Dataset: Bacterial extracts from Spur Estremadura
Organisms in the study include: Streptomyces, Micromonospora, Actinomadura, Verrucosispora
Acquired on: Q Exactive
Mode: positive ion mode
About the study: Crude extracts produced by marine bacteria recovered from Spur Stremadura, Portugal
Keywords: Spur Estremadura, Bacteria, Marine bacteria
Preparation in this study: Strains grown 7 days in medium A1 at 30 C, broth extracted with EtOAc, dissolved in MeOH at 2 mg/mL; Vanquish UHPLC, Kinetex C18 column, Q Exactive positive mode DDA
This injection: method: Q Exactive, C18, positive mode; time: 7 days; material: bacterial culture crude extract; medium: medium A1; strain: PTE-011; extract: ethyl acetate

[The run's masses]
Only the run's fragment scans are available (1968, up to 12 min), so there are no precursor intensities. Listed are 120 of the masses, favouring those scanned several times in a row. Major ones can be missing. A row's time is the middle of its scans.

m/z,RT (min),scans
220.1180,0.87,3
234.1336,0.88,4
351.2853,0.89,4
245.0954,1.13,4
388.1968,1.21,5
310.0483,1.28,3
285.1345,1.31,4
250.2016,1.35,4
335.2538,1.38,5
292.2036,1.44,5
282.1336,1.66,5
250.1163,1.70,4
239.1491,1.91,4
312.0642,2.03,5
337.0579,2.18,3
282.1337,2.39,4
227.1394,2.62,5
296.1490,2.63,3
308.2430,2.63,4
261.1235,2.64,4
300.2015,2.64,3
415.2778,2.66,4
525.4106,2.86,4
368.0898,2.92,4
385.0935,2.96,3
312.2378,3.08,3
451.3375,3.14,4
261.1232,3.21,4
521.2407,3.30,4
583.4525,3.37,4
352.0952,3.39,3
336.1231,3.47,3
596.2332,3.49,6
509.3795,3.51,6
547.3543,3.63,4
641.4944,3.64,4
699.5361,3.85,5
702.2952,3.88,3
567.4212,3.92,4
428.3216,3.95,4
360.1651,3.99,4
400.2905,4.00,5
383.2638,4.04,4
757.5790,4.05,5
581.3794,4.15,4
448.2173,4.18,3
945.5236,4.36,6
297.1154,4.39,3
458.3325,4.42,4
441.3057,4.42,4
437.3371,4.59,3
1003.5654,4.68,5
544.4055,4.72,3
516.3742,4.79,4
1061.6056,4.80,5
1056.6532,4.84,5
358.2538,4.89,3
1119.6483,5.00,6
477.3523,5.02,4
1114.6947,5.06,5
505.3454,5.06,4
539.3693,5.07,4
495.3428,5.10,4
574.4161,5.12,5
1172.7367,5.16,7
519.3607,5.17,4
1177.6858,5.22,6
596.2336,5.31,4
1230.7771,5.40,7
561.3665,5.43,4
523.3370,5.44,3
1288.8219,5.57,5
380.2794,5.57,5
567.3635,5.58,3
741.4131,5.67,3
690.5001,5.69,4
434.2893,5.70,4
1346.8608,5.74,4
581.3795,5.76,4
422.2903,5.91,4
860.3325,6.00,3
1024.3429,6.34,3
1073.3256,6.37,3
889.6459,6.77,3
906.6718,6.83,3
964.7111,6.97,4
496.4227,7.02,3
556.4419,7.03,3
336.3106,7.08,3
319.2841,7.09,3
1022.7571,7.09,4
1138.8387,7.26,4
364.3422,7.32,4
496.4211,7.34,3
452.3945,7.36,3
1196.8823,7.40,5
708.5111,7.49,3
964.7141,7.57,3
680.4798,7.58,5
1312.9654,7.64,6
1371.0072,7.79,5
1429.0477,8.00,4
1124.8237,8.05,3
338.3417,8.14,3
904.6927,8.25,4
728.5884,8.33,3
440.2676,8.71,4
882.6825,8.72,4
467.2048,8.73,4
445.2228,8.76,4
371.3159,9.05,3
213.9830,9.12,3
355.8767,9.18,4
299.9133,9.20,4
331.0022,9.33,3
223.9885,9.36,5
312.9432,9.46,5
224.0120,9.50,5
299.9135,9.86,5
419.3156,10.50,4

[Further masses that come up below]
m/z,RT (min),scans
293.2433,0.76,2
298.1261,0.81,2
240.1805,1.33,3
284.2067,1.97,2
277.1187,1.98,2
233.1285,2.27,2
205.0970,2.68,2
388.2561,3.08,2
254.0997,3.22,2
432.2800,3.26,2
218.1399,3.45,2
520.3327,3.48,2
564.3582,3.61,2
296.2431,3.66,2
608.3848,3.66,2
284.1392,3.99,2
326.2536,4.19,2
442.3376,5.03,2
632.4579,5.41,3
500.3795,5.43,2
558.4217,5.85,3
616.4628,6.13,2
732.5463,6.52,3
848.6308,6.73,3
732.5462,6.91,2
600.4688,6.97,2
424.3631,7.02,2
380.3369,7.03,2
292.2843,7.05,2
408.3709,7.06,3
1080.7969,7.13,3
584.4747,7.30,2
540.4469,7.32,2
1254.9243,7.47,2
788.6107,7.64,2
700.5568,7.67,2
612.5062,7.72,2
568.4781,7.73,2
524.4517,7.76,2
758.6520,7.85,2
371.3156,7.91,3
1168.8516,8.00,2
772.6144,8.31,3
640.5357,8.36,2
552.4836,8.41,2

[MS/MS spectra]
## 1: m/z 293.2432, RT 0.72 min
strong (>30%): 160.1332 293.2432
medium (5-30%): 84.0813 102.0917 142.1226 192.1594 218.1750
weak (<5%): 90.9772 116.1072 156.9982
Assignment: Likely Edetol, CC(O)CN(CCN(CC(C)O)CC(C)O)CC(C)O (C14H32N2O4, [M+H]+). Class: Organonitrogen compounds.
Chance of each structure for C14H32N2O4 [M+H]+: Edetol, CC(O)CN(CCN(CC(C)O)CC(C)O)CC(C)O: 0.73 | CCC(O)N(CCN(C(O)CC)C(O)CC)C(O)CC: 0.04 | none of these: 0.23
Peak assignments: 293.2432: C14H33N2O4+ precursor | 218.1750: C11H24NO3+ | 192.1594: C9H22NO3+ | 160.1332: C8H18NO2+ (piece *CCN(CC(C)O)CC(C)O) | 142.1226: C8H16NO+ | 102.0917: C5H12NO+ | 84.0813: C5H10N+

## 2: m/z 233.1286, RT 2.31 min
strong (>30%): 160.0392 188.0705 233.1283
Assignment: Likely 2-[3-(dimethylamino)propyl]isoindole-1,3-dione, CN(C)CCCN1C(=O)c2ccccc2C1=O (C13H16N2O2, [M+H]+). Class: Isoindoles and derivatives.
Chance of each structure for C13H16N2O2 [M+H]+: 2-[3-(dimethylamino)propyl]isoindole-1,3-dione, CN(C)CCCN1C(=O)c2ccccc2C1=O: 0.71 | 2-[3-(ethylamino)propyl]isoindole-1,3-dione, CCNCCCN1C(=O)c2ccccc2C1=O: 0.03 | none of these: 0.26
Peak assignments: 233.1283: C13H17N2O2+ precursor | 188.0705: C11H10NO2+ | 160.0392: C9H6NO2+ (piece *CN1C(=O)c2ccccc2C1=O)

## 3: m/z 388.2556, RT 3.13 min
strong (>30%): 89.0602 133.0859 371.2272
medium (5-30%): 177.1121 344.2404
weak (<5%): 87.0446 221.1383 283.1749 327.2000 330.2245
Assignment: [M+NH4]+ of C16H34O9: Octaethylene glycol, OCCOCCOCCOCCOCCOCCOCCOCCO.
Chance of each structure for C16H34O9 [M+NH4]+: Octaethylene glycol, OCCOCCOCCOCCOCCOCCOCCOCCO: 0.91 | none of these: 0.09
Peak assignments: 371.2272: C16H35O9+ | 283.1749: C12H27O7+ (piece *OCCOCCOCCOCCOCCOCCO) | 177.1121: C8H17O4+ (piece *CCOCCOCCOCCO) | 133.0859: C6H13O3+ (piece *CCOCCOCCO) | 89.0602: C4H9O2+ (piece *CCOCCO) | 87.0446: C4H7O2+

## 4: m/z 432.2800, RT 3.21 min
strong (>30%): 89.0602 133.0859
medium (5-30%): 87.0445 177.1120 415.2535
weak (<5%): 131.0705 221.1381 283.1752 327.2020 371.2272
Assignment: Likely Nonaethylene glycol, OCCOCCOCCOCCOCCOCCOCCOCCOCCO (C18H38O10, [M+NH4]+).
Chance of each structure for C18H38O10 [M+NH4]+: Nonaethylene glycol, OCCOCCOCCOCCOCCOCCOCCOCCOCCO: 0.88 | none of these: 0.12
Peak assignments: 415.2535: C18H39O10+ | 177.1120: C8H17O4+ (piece *CCOCCOCCOCCO) | 133.0859: C6H13O3+ (piece *CCOCCOCCO) | 89.0602: C4H9O2+ (piece *CCOCCO) | 87.0445: C4H7O2+

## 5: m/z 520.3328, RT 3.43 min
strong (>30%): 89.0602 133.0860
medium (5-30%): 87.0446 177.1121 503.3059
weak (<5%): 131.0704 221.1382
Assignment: undecaethylene glycol, C22H46O12, [M+NH4]+, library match (level 2). SMILES OCCOCCOCCOCCOCCOCCOCCOCCOCCOCCOCCO.
Peak assignments: 503.3059: C22H47O12+ | 221.1382: C10H21O5+ (piece *CCOCCOCCOCCOCCO) | 177.1121: C8H17O4+ (piece *CCOCCOCCOCCO) | 133.0860: C6H13O3+ (piece *CCOCCOCCO) | 131.0704: C6H11O3+ | 89.0602: C4H9O2+ (piece *CCOCCO) | 87.0446: C4H7O2+

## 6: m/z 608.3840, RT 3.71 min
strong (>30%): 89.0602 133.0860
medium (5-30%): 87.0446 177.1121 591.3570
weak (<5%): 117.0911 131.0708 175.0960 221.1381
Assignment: Formula C26H54O14, ion [M+NH4]+. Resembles HO-PEG13-OH (OCCOCCOCCOCCOCCOCCOCCOCCOCCOCCOCCOCCOCCO) but not peak for peak; possibly an isomer.
Peak assignments: 221.1381: C10H21O5+ | 177.1121: C8H17O4+ | 133.0860: C6H13O3+ | 117.0911: C6H13O2+ | 89.0602: C4H9O2+ | 87.0446: C4H7O2+

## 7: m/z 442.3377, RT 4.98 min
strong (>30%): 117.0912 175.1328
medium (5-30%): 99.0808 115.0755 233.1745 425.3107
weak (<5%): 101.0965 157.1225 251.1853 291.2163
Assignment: Likely PPG (7), CC(O)COC(C)COC(C)COC(C)COC(C)COC(C)COC(C)CO (C21H44O8, [M+NH4]+).
Chance of each structure for C21H44O8 [M+NH4]+: PPG (7), CC(O)COC(C)COC(C)COC(C)COC(C)COC(C)COC(C)CO: 0.76 | CC(O)COCC(C)OCC(C)OCC(C)OCC(C)OCC(C)OCC(C)O: 0.04 | none of these: 0.20
Peak assignments: 425.3107: C21H45O8+ | 233.1745: C12H25O4+ | 175.1328: C9H19O3+ | 117.0912: C6H13O2+ | 115.0755: C6H11O2+ | 101.0965: C6H13O+ | 99.0808: C6H11O+

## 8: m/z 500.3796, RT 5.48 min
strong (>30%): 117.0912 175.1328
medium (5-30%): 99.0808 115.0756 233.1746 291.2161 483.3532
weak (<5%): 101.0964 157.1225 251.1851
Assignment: Likely PPG (8), CC(O)COC(C)COC(C)COC(C)COC(C)COC(C)COC(C)COC(C)CO (C24H50O9, [M+NH4]+). Class: Organooxygen compounds.
Chance of each structure for C24H50O9 [M+NH4]+: PPG (8), CC(O)COC(C)COC(C)COC(C)COC(C)COC(C)COC(C)COC(C)CO: 0.77 | OCCCOCCCOCCCOCCCOCCCOCCCOCCCOCCCO: 0.05 | CC(O)COC(C)COC(C)COC(C)COCC(C)OCC(C)OCC(C)OCC(C)O: 0.04 | none of these: 0.14
Peak assignments: 483.3532: C24H51O9+ | 233.1746: C12H25O4+ | 175.1328: C9H19O3+ | 117.0912: C6H13O2+ | 115.0756: C6H11O2+ | 101.0964: C6H13O+ | 99.0808: C6H11O+

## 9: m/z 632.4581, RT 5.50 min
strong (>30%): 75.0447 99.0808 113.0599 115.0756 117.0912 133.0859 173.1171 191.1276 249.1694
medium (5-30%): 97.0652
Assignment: Tentatively CC(O)COC(C)COC(C)COC(COCC(C)OCC(C)OC(C)CO)COCC(C)OCC(C)OC(C)CO or a related isomer (C30H62O12, [M+NH4]+).
Peak assignments: 249.1694: C12H25O5+ | 191.1276: C9H19O4+ | 173.1171: C9H17O3+ | 133.0859: C6H13O3+ | 117.0912: C6H13O2+ | 115.0756: C6H11O2+ | 113.0599: C6H9O2+ | 99.0808: C6H11O+ | 97.0652: C6H9O+ | 75.0447: C3H7O2+

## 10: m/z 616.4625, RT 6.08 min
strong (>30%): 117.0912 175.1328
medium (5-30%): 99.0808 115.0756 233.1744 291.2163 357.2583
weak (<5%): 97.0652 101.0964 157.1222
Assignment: PPG (10), CC(O)COC(C)COC(C)COC(C)COC(C)COC(C)COC(C)COC(C)COC(C)COC(C)CO or a close isomer (C30H62O11, [M+NH4]+).
Chance of each structure for C30H62O11 [M+NH4]+: PPG (10), CC(O)COC(C)COC(C)COC(C)COC(C)COC(C)COC(C)COC(C)COC(C)COC(C)CO: 0.48 | CC(O)COC(C)COC(C)COC(C)COC(C)COCC(C)OCC(C)OCC(C)OCC(C)OCC(C)O: 0.10 | none of these: 0.42
Peak assignments: 291.2163: C15H31O5+ | 233.1744: C12H25O4+ | 175.1328: C9H19O3+ | 157.1222: C9H17O2+ | 117.0912: C6H13O2+ | 115.0756: C6H11O2+ | 101.0964: C6H13O+ | 99.0808: C6H11O+

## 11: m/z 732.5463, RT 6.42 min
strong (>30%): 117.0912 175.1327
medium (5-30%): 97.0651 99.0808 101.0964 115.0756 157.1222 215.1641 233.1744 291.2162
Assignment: Likely PPG (12), CC(O)COC(C)COC(C)COC(C)COC(C)COC(C)COC(C)COC(C)COC(C)COC(C)COC(C)COC(C)CO (C36H74O13, [M+NH4]+).
Chance of each structure for C36H74O13 [M+NH4]+: PPG (12), CC(O)COC(C)COC(C)COC(C)COC(C)COC(C)COC(C)COC(C)COC(C)COC(C)COC(C)COC(C)CO: 0.88 | none of these: 0.12
Peak assignments: 291.2162: C15H31O5+ | 233.1744: C12H25O4+ | 215.1641: C12H23O3+ | 175.1327: C9H19O3+ | 157.1222: C9H17O2+ | 117.0912: C6H13O2+ | 115.0756: C6H11O2+ | 101.0964: C6H13O+ | 99.0808: C6H11O+ | 97.0651: C6H9O+

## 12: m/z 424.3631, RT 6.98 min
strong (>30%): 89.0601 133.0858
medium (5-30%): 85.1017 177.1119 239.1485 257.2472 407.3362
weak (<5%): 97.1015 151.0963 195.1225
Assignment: Tentatively Laureth-5, CCCCCCCCCCCCOCCOCCOCCOCCOCCO or a related isomer (C22H46O6, [M+NH4]+). Class: Organooxygen compounds.
Peak assignments: 407.3362: C22H47O6+ | 239.1485: C10H23O6+ | 85.1017: C6H13+

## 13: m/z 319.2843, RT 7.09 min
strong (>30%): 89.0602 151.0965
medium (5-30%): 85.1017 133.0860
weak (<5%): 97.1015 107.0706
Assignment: [M+H]+, C18H38O4, C(CC)CCCCCCCCCOCCOCCOCCO, Triethylene Glycol Monododecyl Ether [level 2] Branching and double-bond position are not determined by this spectrum.
Peak assignments: 151.0965: C6H15O4+ | 107.0706: C4H11O3+ | 97.1015: C7H13+ | 85.1017: C6H13+

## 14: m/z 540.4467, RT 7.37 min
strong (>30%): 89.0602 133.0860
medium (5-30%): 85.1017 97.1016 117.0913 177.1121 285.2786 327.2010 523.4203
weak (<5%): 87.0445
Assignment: Tentatively CCCCCCCCCCCCCCOCCOCCOCCOCCOCCOCCOCCO or a related isomer (C28H58O8, [M+NH4]+).
Peak assignments: 523.4203: C28H59O8+ | 327.2010: C14H31O8+ | 285.2786: C18H37O2+ | 117.0913: C6H13O2+ | 97.1016: C7H13+ | 87.0445: C4H7O2+ | 85.1017: C6H13+

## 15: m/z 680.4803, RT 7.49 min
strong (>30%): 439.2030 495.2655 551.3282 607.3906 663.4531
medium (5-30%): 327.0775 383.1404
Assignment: Likely Tris(2,4-di-tert-butylphenyl)phosphate, CC(C)(C)c1ccc(OP(=O)(Oc2ccc(C(C)(C)C)cc2C(C)(C)C)Oc2ccc(C(C)(C)C)cc2C(C)(C)C)c(C(C)(C)C)c1 (C42H63O4P, [M+NH4]+). Class: Organic phosphoric acids and derivatives.
Chance of each structure for C42H63O4P [M+NH4]+: Tris(2,4-di-tert-butylphenyl)phosphate, CC(C)(C)c1ccc(OP(=O)(Oc2ccc(C(C)(C)C)cc2C(C)(C)C)Oc2ccc(C(C)(C)C)cc2C(C)(C)C)c(C(C)(C)C)c1: 0.76 | none of these: 0.24
Peak assignments: 663.4531: C42H64O4P+ | 607.3906: C38H56O4P+ | 551.3282: C34H48O4P+ | 495.2655: C30H40O4P+ | 439.2030: C26H32O4P+ | 383.1404: C22H24O4P+ | 327.0775: C18H16O4P+

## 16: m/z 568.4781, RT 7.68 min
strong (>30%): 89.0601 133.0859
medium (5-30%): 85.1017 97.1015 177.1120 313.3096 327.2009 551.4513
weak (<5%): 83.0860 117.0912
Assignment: Tentatively CCCCCCCCCCCCCCCCOCCOCCOCCOCCOCCOCCOCCO or a related isomer (C30H62O8, [M+NH4]+).
Peak assignments: 551.4513: C30H63O8+ | 327.2009: C14H31O8+ | 117.0912: C6H13O2+ | 97.1015: C7H13+ | 85.1017: C6H13+ | 83.0860: C6H11+

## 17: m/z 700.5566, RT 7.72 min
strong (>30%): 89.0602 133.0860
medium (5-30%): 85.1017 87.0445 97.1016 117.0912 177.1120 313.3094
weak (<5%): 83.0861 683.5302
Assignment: Tentatively CCCCCCCCCCCCCCCCOCCOCCOCCOCCOCCOCCOCCOCCOCCOCCO or a related isomer (C36H74O11, [M+NH4]+). Class: Organooxygen compounds.
Peak assignments: 683.5302: C36H75O11+ | 177.1120: C8H17O4+ | 133.0860: C6H13O3+ | 117.0912: C6H13O2+ | 97.1016: C7H13+ | 89.0602: C4H9O2+ | 87.0445: C4H7O2+ | 85.1017: C6H13+ | 83.0861: C6H11+

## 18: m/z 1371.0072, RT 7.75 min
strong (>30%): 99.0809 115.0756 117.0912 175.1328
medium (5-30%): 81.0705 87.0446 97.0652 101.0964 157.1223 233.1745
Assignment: Likely CC(O)COC(C)COC(C)COC(C)COC(C)COC(C)COC(C)COC(C)COC(C)COC(C)COC(C)COC(C)COC(C)COC(C)COC(C)COC(C)COC(C)COC(C)COC(C)COC(C)COC(C)COC(C)COC(C)CO (C69H140O24, [M+NH4]+).
Chance of each structure for C69H140O24 [M+NH4]+: CC(O)COC(C)COC(C)COC(C)COC(C)COC(C)COC(C)COC(C)COC(C)COC(C)COC(C)COC(C)COC(C)COC(C)COC(C)COC(C)COC(C)COC(C)COC(C)COC(C)COC(C)COC(C)COC(C)CO: 0.72 | none of these: 0.28
Peak assignments: 233.1745: C12H25O4+ | 175.1328: C9H19O3+ | 157.1223: C9H17O2+ | 117.0912: C6H13O2+ | 115.0756: C6H11O2+ | 101.0964: C6H13O+ | 99.0809: C6H11O+ | 97.0652: C6H9O+ | 87.0446: C4H7O2+ | 81.0705: C6H9+

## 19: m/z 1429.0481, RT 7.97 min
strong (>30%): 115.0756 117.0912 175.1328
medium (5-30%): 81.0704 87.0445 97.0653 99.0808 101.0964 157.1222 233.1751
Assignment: [M+NH4]+ of C72H146O25; best candidate, uncertain: CC(O)COC(C)COC(C)COC(C)COC(C)COC(C)COC(C)COC(C)COC(C)COC(C)COC(C)COC(C)COC(C)COC(C)COC(C)COC(C)COC(C)COC(C)COC(C)COC(C)COC(C)COC(C)COC(C)COC(C)CO.
Chance of each structure for C72H146O25 [M+NH4]+: CC(O)COC(C)COC(C)COC(C)COC(C)COC(C)COC(C)COC(C)COC(C)COC(C)COC(C)COC(C)COC(C)COC(C)COC(C)COC(C)COC(C)COC(C)COC(C)COC(C)COC(C)COC(C)COC(C)COC(C)CO: 0.65 | none of these: 0.35
Peak assignments: 233.1751: C12H25O4+ | 175.1328: C9H19O3+ | 157.1222: C9H17O2+ | 117.0912: C6H13O2+ | 115.0756: C6H11O2+ | 101.0964: C6H13O+ | 99.0808: C6H11O+ | 97.0653: C6H9O+ | 87.0445: C4H7O2+ | 81.0704: C6H9+

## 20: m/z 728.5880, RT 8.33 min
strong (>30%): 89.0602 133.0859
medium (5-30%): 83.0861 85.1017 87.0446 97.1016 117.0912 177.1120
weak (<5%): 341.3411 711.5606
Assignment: Tentatively CCCCCCCCCCCCCCCCCCOCCOCCOCCOCCOCCOCCOCCOCCOCCOCCO or a related isomer (C38H78O11, [M+NH4]+).
Peak assignments: 711.5606: C38H79O11+ | 341.3411: C22H45O2+ | 117.0912: C6H13O2+ | 97.1016: C7H13+ | 87.0446: C4H7O2+ | 85.1017: C6H13+ | 83.0861: C6H11+

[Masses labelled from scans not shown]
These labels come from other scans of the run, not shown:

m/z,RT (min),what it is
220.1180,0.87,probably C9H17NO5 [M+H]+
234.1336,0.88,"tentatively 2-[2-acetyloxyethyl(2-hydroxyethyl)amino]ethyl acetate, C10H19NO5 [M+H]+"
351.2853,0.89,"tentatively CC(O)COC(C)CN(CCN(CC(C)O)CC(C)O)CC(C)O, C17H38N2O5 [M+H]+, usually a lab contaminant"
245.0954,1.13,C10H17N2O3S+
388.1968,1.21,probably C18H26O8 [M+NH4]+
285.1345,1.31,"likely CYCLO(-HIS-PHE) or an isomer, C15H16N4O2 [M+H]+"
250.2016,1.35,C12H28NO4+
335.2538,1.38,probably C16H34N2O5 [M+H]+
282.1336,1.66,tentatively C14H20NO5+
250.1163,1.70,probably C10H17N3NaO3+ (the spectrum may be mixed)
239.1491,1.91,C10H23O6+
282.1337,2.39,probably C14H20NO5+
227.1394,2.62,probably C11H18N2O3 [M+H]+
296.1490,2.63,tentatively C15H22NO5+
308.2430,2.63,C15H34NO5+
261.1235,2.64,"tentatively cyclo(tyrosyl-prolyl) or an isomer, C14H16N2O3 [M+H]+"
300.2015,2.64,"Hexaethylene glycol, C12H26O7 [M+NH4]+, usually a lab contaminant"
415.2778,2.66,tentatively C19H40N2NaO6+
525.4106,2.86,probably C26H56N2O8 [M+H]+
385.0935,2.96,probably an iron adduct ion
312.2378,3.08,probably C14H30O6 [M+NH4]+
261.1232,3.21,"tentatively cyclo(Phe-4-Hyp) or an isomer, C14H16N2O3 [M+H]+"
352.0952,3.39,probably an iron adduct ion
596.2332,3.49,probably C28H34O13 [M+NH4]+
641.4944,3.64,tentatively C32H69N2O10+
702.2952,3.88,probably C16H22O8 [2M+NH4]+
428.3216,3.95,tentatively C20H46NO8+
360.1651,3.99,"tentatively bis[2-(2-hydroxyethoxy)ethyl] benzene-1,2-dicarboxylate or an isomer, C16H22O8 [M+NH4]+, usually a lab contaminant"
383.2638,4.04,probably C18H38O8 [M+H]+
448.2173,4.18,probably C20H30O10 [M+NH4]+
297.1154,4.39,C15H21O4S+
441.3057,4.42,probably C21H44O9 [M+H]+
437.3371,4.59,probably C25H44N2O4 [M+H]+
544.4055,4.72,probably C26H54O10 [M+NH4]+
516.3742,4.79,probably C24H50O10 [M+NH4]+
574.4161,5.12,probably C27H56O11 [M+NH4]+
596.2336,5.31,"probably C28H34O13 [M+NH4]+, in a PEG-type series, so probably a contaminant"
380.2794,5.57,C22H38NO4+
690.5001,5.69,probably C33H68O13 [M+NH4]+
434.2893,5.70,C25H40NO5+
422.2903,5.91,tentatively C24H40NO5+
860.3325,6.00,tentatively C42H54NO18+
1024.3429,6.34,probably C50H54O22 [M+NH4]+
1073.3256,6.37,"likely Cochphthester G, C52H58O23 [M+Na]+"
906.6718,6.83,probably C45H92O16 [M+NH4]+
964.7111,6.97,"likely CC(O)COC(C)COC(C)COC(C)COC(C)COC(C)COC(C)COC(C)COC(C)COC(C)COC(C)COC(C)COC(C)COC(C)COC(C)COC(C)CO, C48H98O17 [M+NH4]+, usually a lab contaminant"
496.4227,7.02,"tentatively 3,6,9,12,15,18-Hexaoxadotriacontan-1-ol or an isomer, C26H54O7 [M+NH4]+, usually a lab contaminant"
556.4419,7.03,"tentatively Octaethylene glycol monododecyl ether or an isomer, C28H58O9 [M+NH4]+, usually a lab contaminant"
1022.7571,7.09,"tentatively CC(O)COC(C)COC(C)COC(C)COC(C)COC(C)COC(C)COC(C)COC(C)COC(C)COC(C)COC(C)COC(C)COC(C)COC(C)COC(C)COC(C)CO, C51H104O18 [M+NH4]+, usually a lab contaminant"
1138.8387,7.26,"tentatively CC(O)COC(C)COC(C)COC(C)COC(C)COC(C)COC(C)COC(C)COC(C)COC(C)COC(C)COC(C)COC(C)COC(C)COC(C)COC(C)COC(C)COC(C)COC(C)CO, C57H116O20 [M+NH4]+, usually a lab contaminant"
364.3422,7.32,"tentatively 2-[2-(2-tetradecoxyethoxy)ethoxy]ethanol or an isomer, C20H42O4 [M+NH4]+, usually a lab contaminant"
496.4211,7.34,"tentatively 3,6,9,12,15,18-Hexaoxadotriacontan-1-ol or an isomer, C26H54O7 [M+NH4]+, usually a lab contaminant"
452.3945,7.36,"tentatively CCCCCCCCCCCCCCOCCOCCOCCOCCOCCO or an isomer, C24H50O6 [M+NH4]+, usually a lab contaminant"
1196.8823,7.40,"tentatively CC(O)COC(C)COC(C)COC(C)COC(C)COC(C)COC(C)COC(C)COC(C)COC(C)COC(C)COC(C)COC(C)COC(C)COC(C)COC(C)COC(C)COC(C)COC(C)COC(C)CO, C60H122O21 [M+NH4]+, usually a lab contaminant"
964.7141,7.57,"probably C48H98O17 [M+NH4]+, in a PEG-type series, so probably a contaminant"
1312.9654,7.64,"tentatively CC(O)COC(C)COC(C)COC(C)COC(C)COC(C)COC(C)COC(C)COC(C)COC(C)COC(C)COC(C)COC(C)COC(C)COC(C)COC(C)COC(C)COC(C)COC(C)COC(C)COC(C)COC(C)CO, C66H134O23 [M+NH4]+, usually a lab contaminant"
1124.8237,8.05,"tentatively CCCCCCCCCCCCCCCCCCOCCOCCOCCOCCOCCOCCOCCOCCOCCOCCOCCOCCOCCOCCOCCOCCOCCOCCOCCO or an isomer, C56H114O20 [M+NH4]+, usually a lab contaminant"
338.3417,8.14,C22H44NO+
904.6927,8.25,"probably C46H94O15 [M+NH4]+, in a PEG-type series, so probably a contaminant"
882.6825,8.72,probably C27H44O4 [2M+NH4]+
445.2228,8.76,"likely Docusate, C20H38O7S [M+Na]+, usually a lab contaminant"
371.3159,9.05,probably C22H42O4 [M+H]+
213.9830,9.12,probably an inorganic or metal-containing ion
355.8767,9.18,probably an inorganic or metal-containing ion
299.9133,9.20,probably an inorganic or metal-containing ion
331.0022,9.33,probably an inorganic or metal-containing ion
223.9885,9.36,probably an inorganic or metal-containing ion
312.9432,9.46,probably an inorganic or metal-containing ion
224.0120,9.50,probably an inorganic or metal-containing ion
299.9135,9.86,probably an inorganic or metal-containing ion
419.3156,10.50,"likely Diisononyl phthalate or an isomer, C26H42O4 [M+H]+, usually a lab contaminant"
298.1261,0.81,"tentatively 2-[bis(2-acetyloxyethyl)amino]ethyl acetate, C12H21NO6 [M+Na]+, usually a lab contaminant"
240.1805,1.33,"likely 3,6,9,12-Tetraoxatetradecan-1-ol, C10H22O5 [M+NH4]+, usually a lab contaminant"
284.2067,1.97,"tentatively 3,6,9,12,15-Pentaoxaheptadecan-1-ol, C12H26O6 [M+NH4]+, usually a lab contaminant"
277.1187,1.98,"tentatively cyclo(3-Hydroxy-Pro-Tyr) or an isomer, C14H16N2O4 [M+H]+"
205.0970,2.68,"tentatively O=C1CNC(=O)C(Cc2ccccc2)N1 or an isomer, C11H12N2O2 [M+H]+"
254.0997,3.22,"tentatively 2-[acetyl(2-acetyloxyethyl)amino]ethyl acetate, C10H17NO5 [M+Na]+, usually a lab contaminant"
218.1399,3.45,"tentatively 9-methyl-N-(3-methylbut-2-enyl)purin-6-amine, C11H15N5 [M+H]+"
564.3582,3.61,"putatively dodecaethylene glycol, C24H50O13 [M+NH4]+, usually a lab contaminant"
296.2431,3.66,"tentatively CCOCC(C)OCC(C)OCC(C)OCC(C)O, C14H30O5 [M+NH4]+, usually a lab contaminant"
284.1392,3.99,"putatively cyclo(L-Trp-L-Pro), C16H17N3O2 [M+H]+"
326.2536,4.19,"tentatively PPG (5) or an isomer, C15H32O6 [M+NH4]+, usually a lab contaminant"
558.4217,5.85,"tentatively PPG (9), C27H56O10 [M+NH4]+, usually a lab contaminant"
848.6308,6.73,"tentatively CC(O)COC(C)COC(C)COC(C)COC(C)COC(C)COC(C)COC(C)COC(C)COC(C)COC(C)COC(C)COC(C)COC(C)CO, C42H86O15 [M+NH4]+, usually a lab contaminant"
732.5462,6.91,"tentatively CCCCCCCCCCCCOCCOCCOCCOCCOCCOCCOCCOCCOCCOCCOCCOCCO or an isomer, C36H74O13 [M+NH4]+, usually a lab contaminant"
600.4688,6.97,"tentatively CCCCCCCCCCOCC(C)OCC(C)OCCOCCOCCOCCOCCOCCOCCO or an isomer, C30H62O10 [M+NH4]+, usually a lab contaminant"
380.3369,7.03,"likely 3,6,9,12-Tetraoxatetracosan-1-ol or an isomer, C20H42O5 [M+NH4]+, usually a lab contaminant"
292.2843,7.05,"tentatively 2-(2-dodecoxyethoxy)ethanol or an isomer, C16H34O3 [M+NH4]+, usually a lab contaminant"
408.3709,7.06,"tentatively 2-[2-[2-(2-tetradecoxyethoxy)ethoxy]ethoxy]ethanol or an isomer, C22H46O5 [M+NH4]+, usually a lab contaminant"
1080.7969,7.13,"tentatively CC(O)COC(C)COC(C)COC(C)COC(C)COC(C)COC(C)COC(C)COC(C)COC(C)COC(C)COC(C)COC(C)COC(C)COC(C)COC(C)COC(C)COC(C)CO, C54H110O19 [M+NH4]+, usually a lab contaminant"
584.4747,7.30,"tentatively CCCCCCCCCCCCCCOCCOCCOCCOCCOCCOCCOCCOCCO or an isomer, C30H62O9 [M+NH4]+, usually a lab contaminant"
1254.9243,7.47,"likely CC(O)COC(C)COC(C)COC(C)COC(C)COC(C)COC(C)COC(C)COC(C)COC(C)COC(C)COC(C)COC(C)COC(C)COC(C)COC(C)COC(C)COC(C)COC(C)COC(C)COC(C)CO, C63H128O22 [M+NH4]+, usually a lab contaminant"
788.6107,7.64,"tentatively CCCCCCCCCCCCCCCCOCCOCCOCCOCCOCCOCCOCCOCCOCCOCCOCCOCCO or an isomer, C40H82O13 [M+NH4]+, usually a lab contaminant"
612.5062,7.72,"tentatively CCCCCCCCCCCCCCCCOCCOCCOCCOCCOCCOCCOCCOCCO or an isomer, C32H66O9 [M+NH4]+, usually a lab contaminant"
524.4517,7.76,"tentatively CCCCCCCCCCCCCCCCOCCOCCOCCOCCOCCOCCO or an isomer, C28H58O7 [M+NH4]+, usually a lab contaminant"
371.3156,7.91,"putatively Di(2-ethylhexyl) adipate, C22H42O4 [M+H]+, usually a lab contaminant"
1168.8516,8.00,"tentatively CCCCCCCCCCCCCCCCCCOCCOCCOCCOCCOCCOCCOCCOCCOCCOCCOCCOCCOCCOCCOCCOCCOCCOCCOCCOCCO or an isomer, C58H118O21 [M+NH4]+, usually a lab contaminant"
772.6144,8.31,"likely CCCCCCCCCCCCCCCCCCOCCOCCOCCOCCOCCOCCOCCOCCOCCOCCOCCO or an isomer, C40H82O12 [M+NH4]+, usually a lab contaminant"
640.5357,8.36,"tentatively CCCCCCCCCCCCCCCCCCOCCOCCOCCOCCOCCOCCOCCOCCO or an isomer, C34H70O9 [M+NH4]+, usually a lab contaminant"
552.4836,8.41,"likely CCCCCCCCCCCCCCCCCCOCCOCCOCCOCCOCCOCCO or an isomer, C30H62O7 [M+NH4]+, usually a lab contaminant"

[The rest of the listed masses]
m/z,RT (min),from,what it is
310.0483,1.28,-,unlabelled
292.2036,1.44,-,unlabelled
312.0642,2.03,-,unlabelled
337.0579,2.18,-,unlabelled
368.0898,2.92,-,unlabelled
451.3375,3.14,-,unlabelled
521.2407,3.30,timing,probably [2M+H]+ of the molecule that gives 261.1232 (tentatively cyclo(Phe-4-Hyp) or an isomer)
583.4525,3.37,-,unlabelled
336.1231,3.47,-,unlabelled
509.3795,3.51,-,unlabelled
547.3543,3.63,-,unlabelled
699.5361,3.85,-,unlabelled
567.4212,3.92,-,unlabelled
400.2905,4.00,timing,probably [M+NH4]+ of the molecule that gives 383.2638 (C18H38O8)
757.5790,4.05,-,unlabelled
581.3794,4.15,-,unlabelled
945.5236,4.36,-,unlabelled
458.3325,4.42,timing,probably [M+NH4]+ of the molecule that gives 441.3057 (C21H44O9)
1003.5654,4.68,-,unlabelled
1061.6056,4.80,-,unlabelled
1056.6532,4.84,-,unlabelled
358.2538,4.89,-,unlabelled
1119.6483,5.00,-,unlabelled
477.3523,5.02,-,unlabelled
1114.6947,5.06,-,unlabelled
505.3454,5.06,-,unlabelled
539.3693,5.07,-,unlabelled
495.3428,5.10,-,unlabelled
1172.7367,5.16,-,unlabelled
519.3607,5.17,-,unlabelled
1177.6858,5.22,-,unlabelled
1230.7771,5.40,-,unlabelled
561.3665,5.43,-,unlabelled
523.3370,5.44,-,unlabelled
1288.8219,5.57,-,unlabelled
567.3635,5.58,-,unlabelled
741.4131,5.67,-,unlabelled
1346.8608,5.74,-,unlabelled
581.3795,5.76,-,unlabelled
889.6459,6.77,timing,probably [M+H]+ of the molecule that gives 906.6718 (C45H92O16)
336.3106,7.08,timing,"probably [M+NH4]+ of the molecule that gives 319.2841 (putatively Triethylene Glycol Monododecyl Ether or an isomer), usually a lab contaminant"
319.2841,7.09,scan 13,"putatively Triethylene Glycol Monododecyl Ether or an isomer, C18H38O4 [M+H]+, usually a lab contaminant"
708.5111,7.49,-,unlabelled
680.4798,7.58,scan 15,"likely Tris(2,4-di-tert-butylphenyl)phosphate, C42H63O4P [M+NH4]+, usually a lab contaminant"
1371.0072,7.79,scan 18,"likely CC(O)COC(C)COC(C)COC(C)COC(C)COC(C)COC(C)COC(C)COC(C)COC(C)COC(C)COC(C)COC(C)COC(C)COC(C)COC(C)COC(C)COC(C)COC(C)COC(C)COC(C)COC(C)COC(C)CO, C69H140O24 [M+NH4]+, usually a lab contaminant"
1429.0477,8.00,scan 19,"tentatively CC(O)COC(C)COC(C)COC(C)COC(C)COC(C)COC(C)COC(C)COC(C)COC(C)COC(C)COC(C)COC(C)COC(C)COC(C)COC(C)COC(C)COC(C)COC(C)COC(C)COC(C)COC(C)COC(C)COC(C)CO, C72H146O25 [M+NH4]+, usually a lab contaminant"
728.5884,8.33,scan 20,"tentatively CCCCCCCCCCCCCCCCCCOCCOCCOCCOCCOCCOCCOCCOCCOCCOCCO or an isomer, C38H78O11 [M+NH4]+, usually a lab contaminant"
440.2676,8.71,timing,"probably [M+NH4]+ of the molecule that gives 445.2228 (likely Docusate), usually a lab contaminant"
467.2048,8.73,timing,"probably [M+2Na-H]+ of the molecule that gives 445.2228 (likely Docusate), usually a lab contaminant"
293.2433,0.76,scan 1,"likely Edetol, C14H32N2O4 [M+H]+, usually a lab contaminant"
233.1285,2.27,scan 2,"likely 2-[3-(dimethylamino)propyl]isoindole-1,3-dione, C13H16N2O2 [M+H]+"
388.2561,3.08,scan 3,"Octaethylene glycol, C16H34O9 [M+NH4]+, usually a lab contaminant"
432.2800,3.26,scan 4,"likely Nonaethylene glycol, C18H38O10 [M+NH4]+, usually a lab contaminant"
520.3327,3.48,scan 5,"putatively undecaethylene glycol, C22H46O12 [M+NH4]+, usually a lab contaminant"
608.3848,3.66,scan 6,"tentatively HO-PEG13-OH or an isomer, C26H54O14 [M+NH4]+, usually a lab contaminant"
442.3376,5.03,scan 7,"likely PPG (7), C21H44O8 [M+NH4]+, usually a lab contaminant"
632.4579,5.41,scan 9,"tentatively CC(O)COC(C)COC(C)COC(COCC(C)OCC(C)OC(C)CO)COCC(C)OCC(C)OC(C)CO or an isomer, C30H62O12 [M+NH4]+, usually a lab contaminant"
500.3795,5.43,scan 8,"likely PPG (8), C24H50O9 [M+NH4]+, usually a lab contaminant"
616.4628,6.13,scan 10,"PPG (10) or an isomer, C30H62O11 [M+NH4]+, usually a lab contaminant"
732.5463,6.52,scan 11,"likely PPG (12), C36H74O13 [M+NH4]+, usually a lab contaminant"
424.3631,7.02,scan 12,"tentatively Laureth-5 or an isomer, C22H46O6 [M+NH4]+, usually a lab contaminant"
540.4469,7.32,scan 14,"tentatively CCCCCCCCCCCCCCOCCOCCOCCOCCOCCOCCOCCO or an isomer, C28H58O8 [M+NH4]+, usually a lab contaminant"
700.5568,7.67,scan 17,"tentatively CCCCCCCCCCCCCCCCOCCOCCOCCOCCOCCOCCOCCOCCOCCOCCO or an isomer, C36H74O11 [M+NH4]+, usually a lab contaminant"
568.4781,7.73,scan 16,"tentatively CCCCCCCCCCCCCCCCOCCOCCOCCOCCOCCOCCOCCO or an isomer, C30H62O8 [M+NH4]+, usually a lab contaminant"
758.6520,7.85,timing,"probably [2M+NH4]+ of the molecule that gives 371.3156 (putatively Di(2-ethylhexyl) adipate), usually a lab contaminant"

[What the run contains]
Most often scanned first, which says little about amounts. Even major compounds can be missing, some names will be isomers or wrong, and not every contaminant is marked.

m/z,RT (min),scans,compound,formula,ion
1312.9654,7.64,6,"tentatively CC(O)COC(C)COC(C)COC(C)COC(C)COC(C)COC(C)COC(C)COC(C)COC(C)COC(C)COC(C)COC(C)COC(C)COC(C)COC(C)COC(C)COC(C)COC(C)COC(C)COC(C)COC(C)CO, usually a lab contaminant",C66H134O23,[M+NH4]+
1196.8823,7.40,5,"tentatively CC(O)COC(C)COC(C)COC(C)COC(C)COC(C)COC(C)COC(C)COC(C)COC(C)COC(C)COC(C)COC(C)COC(C)COC(C)COC(C)COC(C)COC(C)COC(C)COC(C)CO, usually a lab contaminant",C60H122O21,[M+NH4]+
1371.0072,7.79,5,"likely CC(O)COC(C)COC(C)COC(C)COC(C)COC(C)COC(C)COC(C)COC(C)COC(C)COC(C)COC(C)COC(C)COC(C)COC(C)COC(C)COC(C)COC(C)COC(C)COC(C)COC(C)COC(C)COC(C)CO, usually a lab contaminant",C69H140O24,[M+NH4]+
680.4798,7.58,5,"likely Tris(2,4-di-tert-butylphenyl)phosphate, usually a lab contaminant",C42H63O4P,[M+NH4]+
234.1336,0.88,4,tentatively 2-[2-acetyloxyethyl(2-hydroxyethyl)amino]ethyl acetate,C10H19NO5,[M+H]+
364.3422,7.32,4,"tentatively 2-[2-(2-tetradecoxyethoxy)ethoxy]ethanol or an isomer, usually a lab contaminant",C20H42O4,[M+NH4]+
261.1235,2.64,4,tentatively cyclo(tyrosyl-prolyl) or an isomer,C14H16N2O3,[M+H]+
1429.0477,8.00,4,"tentatively CC(O)COC(C)COC(C)COC(C)COC(C)COC(C)COC(C)COC(C)COC(C)COC(C)COC(C)COC(C)COC(C)COC(C)COC(C)COC(C)COC(C)COC(C)COC(C)COC(C)COC(C)COC(C)COC(C)COC(C)CO, usually a lab contaminant",C72H146O25,[M+NH4]+
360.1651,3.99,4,"tentatively bis[2-(2-hydroxyethoxy)ethyl] benzene-1,2-dicarboxylate or an isomer, usually a lab contaminant",C16H22O8,[M+NH4]+
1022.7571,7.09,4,"tentatively CC(O)COC(C)COC(C)COC(C)COC(C)COC(C)COC(C)COC(C)COC(C)COC(C)COC(C)COC(C)COC(C)COC(C)COC(C)COC(C)COC(C)CO, usually a lab contaminant",C51H104O18,[M+NH4]+
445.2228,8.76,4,"likely Docusate, usually a lab contaminant",C20H38O7S,[M+Na]+
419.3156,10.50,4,"likely Diisononyl phthalate or an isomer, usually a lab contaminant",C26H42O4,[M+H]+
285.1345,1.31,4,likely CYCLO(-HIS-PHE) or an isomer,C15H16N4O2,[M+H]+
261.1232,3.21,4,tentatively cyclo(Phe-4-Hyp) or an isomer,C14H16N2O3,[M+H]+
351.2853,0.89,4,"tentatively CC(O)COC(C)CN(CCN(CC(C)O)CC(C)O)CC(C)O, usually a lab contaminant",C17H38N2O5,[M+H]+
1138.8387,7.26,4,"tentatively CC(O)COC(C)COC(C)COC(C)COC(C)COC(C)COC(C)COC(C)COC(C)COC(C)COC(C)COC(C)COC(C)COC(C)COC(C)COC(C)COC(C)COC(C)COC(C)CO, usually a lab contaminant",C57H116O20,[M+NH4]+
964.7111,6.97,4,"likely CC(O)COC(C)COC(C)COC(C)COC(C)COC(C)COC(C)COC(C)COC(C)COC(C)COC(C)COC(C)COC(C)COC(C)COC(C)COC(C)CO, usually a lab contaminant",C48H98O17,[M+NH4]+
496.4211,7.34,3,"tentatively 3,6,9,12,15,18-Hexaoxadotriacontan-1-ol or an isomer, usually a lab contaminant",C26H54O7,[M+NH4]+
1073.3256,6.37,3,likely Cochphthester G,C52H58O23,[M+Na]+
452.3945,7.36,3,"tentatively CCCCCCCCCCCCCCOCCOCCOCCOCCOCCO or an isomer, usually a lab contaminant",C24H50O6,[M+NH4]+
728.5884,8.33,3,"tentatively CCCCCCCCCCCCCCCCCCOCCOCCOCCOCCOCCOCCOCCOCCOCCOCCO or an isomer, usually a lab contaminant",C38H78O11,[M+NH4]+
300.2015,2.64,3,"Hexaethylene glycol, usually a lab contaminant",C12H26O7,[M+NH4]+
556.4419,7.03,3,"tentatively Octaethylene glycol monododecyl ether or an isomer, usually a lab contaminant",C28H58O9,[M+NH4]+
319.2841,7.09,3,"putatively Triethylene Glycol Monododecyl Ether or an isomer, usually a lab contaminant",C18H38O4,[M+H]+
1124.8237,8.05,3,"tentatively CCCCCCCCCCCCCCCCCCOCCOCCOCCOCCOCCOCCOCCOCCOCCOCCOCCOCCOCCOCCOCCOCCOCCOCCOCCO or an isomer, usually a lab contaminant",C56H114O20,[M+NH4]+
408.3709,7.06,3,"tentatively 2-[2-[2-(2-tetradecoxyethoxy)ethoxy]ethoxy]ethanol or an isomer, usually a lab contaminant",C22H46O5,[M+NH4]+
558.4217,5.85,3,"tentatively PPG (9), usually a lab contaminant",C27H56O10,[M+NH4]+
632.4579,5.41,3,"tentatively CC(O)COC(C)COC(C)COC(COCC(C)OCC(C)OC(C)CO)COCC(C)OCC(C)OC(C)CO or an isomer, usually a lab contaminant",C30H62O12,[M+NH4]+
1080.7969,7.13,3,"tentatively CC(O)COC(C)COC(C)COC(C)COC(C)COC(C)COC(C)COC(C)COC(C)COC(C)COC(C)COC(C)COC(C)COC(C)COC(C)COC(C)COC(C)COC(C)CO, usually a lab contaminant",C54H110O19,[M+NH4]+
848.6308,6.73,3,"tentatively CC(O)COC(C)COC(C)COC(C)COC(C)COC(C)COC(C)COC(C)COC(C)COC(C)COC(C)COC(C)COC(C)COC(C)CO, usually a lab contaminant",C42H86O15,[M+NH4]+
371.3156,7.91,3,"putatively Di(2-ethylhexyl) adipate, usually a lab contaminant",C22H42O4,[M+H]+
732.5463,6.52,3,"likely PPG (12), usually a lab contaminant",C36H74O13,[M+NH4]+
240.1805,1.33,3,"likely 3,6,9,12-Tetraoxatetradecan-1-ol, usually a lab contaminant",C10H22O5,[M+NH4]+
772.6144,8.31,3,"likely CCCCCCCCCCCCCCCCCCOCCOCCOCCOCCOCCOCCOCCOCCOCCOCCOCCO or an isomer, usually a lab contaminant",C40H82O12,[M+NH4]+
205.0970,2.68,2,tentatively O=C1CNC(=O)C(Cc2ccccc2)N1 or an isomer,C11H12N2O2,[M+H]+
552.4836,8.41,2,"likely CCCCCCCCCCCCCCCCCCOCCOCCOCCOCCOCCOCCO or an isomer, usually a lab contaminant",C30H62O7,[M+NH4]+
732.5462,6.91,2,"tentatively CCCCCCCCCCCCOCCOCCOCCOCCOCCOCCOCCOCCOCCOCCOCCOCCO or an isomer, usually a lab contaminant",C36H74O13,[M+NH4]+
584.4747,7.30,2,"tentatively CCCCCCCCCCCCCCOCCOCCOCCOCCOCCOCCOCCOCCO or an isomer, usually a lab contaminant",C30H62O9,[M+NH4]+
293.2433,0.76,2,"likely Edetol, usually a lab contaminant",C14H32N2O4,[M+H]+
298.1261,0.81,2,"tentatively 2-[bis(2-acetyloxyethyl)amino]ethyl acetate, usually a lab contaminant",C12H21NO6,[M+Na]+
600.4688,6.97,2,"tentatively CCCCCCCCCCOCC(C)OCC(C)OCCOCCOCCOCCOCCOCCOCCO or an isomer, usually a lab contaminant",C30H62O10,[M+NH4]+
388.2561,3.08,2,"Octaethylene glycol, usually a lab contaminant",C16H34O9,[M+NH4]+
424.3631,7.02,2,"tentatively Laureth-5 or an isomer, usually a lab contaminant",C22H46O6,[M+NH4]+
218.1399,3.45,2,tentatively 9-methyl-N-(3-methylbut-2-enyl)purin-6-amine,C11H15N5,[M+H]+
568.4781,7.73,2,"tentatively CCCCCCCCCCCCCCCCOCCOCCOCCOCCOCCOCCOCCO or an isomer, usually a lab contaminant",C30H62O8,[M+NH4]+
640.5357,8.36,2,"tentatively CCCCCCCCCCCCCCCCCCOCCOCCOCCOCCOCCOCCOCCOCCO or an isomer, usually a lab contaminant",C34H70O9,[M+NH4]+
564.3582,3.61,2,"putatively dodecaethylene glycol, usually a lab contaminant",C24H50O13,[M+NH4]+
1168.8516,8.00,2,"tentatively CCCCCCCCCCCCCCCCCCOCCOCCOCCOCCOCCOCCOCCOCCOCCOCCOCCOCCOCCOCCOCCOCCOCCOCCOCCOCCO or an isomer, usually a lab contaminant",C58H118O21,[M+NH4]+
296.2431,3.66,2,"tentatively CCOCC(C)OCC(C)OCC(C)OCC(C)O, usually a lab contaminant",C14H30O5,[M+NH4]+
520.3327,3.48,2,"putatively undecaethylene glycol, usually a lab contaminant",C22H46O12,[M+NH4]+
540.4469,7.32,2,"tentatively CCCCCCCCCCCCCCOCCOCCOCCOCCOCCOCCOCCO or an isomer, usually a lab contaminant",C28H58O8,[M+NH4]+
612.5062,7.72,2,"tentatively CCCCCCCCCCCCCCCCOCCOCCOCCOCCOCCOCCOCCOCCO or an isomer, usually a lab contaminant",C32H66O9,[M+NH4]+
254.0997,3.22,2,"tentatively 2-[acetyl(2-acetyloxyethyl)amino]ethyl acetate, usually a lab contaminant",C10H17NO5,[M+Na]+
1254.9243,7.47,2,"likely CC(O)COC(C)COC(C)COC(C)COC(C)COC(C)COC(C)COC(C)COC(C)COC(C)COC(C)COC(C)COC(C)COC(C)COC(C)COC(C)COC(C)COC(C)COC(C)COC(C)COC(C)CO, usually a lab contaminant",C63H128O22,[M+NH4]+
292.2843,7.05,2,"tentatively 2-(2-dodecoxyethoxy)ethanol or an isomer, usually a lab contaminant",C16H34O3,[M+NH4]+
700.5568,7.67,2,"tentatively CCCCCCCCCCCCCCCCOCCOCCOCCOCCOCCOCCOCCOCCOCCOCCO or an isomer, usually a lab contaminant",C36H74O11,[M+NH4]+
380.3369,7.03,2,"likely 3,6,9,12-Tetraoxatetracosan-1-ol or an isomer, usually a lab contaminant",C20H42O5,[M+NH4]+
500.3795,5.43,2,"likely PPG (8), usually a lab contaminant",C24H50O9,[M+NH4]+
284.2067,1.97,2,"tentatively 3,6,9,12,15-Pentaoxaheptadecan-1-ol, usually a lab contaminant",C12H26O6,[M+NH4]+
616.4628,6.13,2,"PPG (10) or an isomer, usually a lab contaminant",C30H62O11,[M+NH4]+
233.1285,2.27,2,"likely 2-[3-(dimethylamino)propyl]isoindole-1,3-dione",C13H16N2O2,[M+H]+
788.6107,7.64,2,"tentatively CCCCCCCCCCCCCCCCOCCOCCOCCOCCOCCOCCOCCOCCOCCOCCOCCOCCO or an isomer, usually a lab contaminant",C40H82O13,[M+NH4]+
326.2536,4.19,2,"tentatively PPG (5) or an isomer, usually a lab contaminant",C15H32O6,[M+NH4]+
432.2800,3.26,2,"likely Nonaethylene glycol, usually a lab contaminant",C18H38O10,[M+NH4]+
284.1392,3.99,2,putatively cyclo(L-Trp-L-Pro),C16H17N3O2,[M+H]+
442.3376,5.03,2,"likely PPG (7), usually a lab contaminant",C21H44O8,[M+NH4]+
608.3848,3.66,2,"tentatively HO-PEG13-OH or an isomer, usually a lab contaminant",C26H54O14,[M+NH4]+
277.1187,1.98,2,tentatively cyclo(3-Hydroxy-Pro-Tyr) or an isomer,C14H16N2O4,[M+H]+
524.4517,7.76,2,"tentatively CCCCCCCCCCCCCCCCOCCOCCOCCOCCOCCOCCO or an isomer, usually a lab contaminant",C28H58O7,[M+NH4]+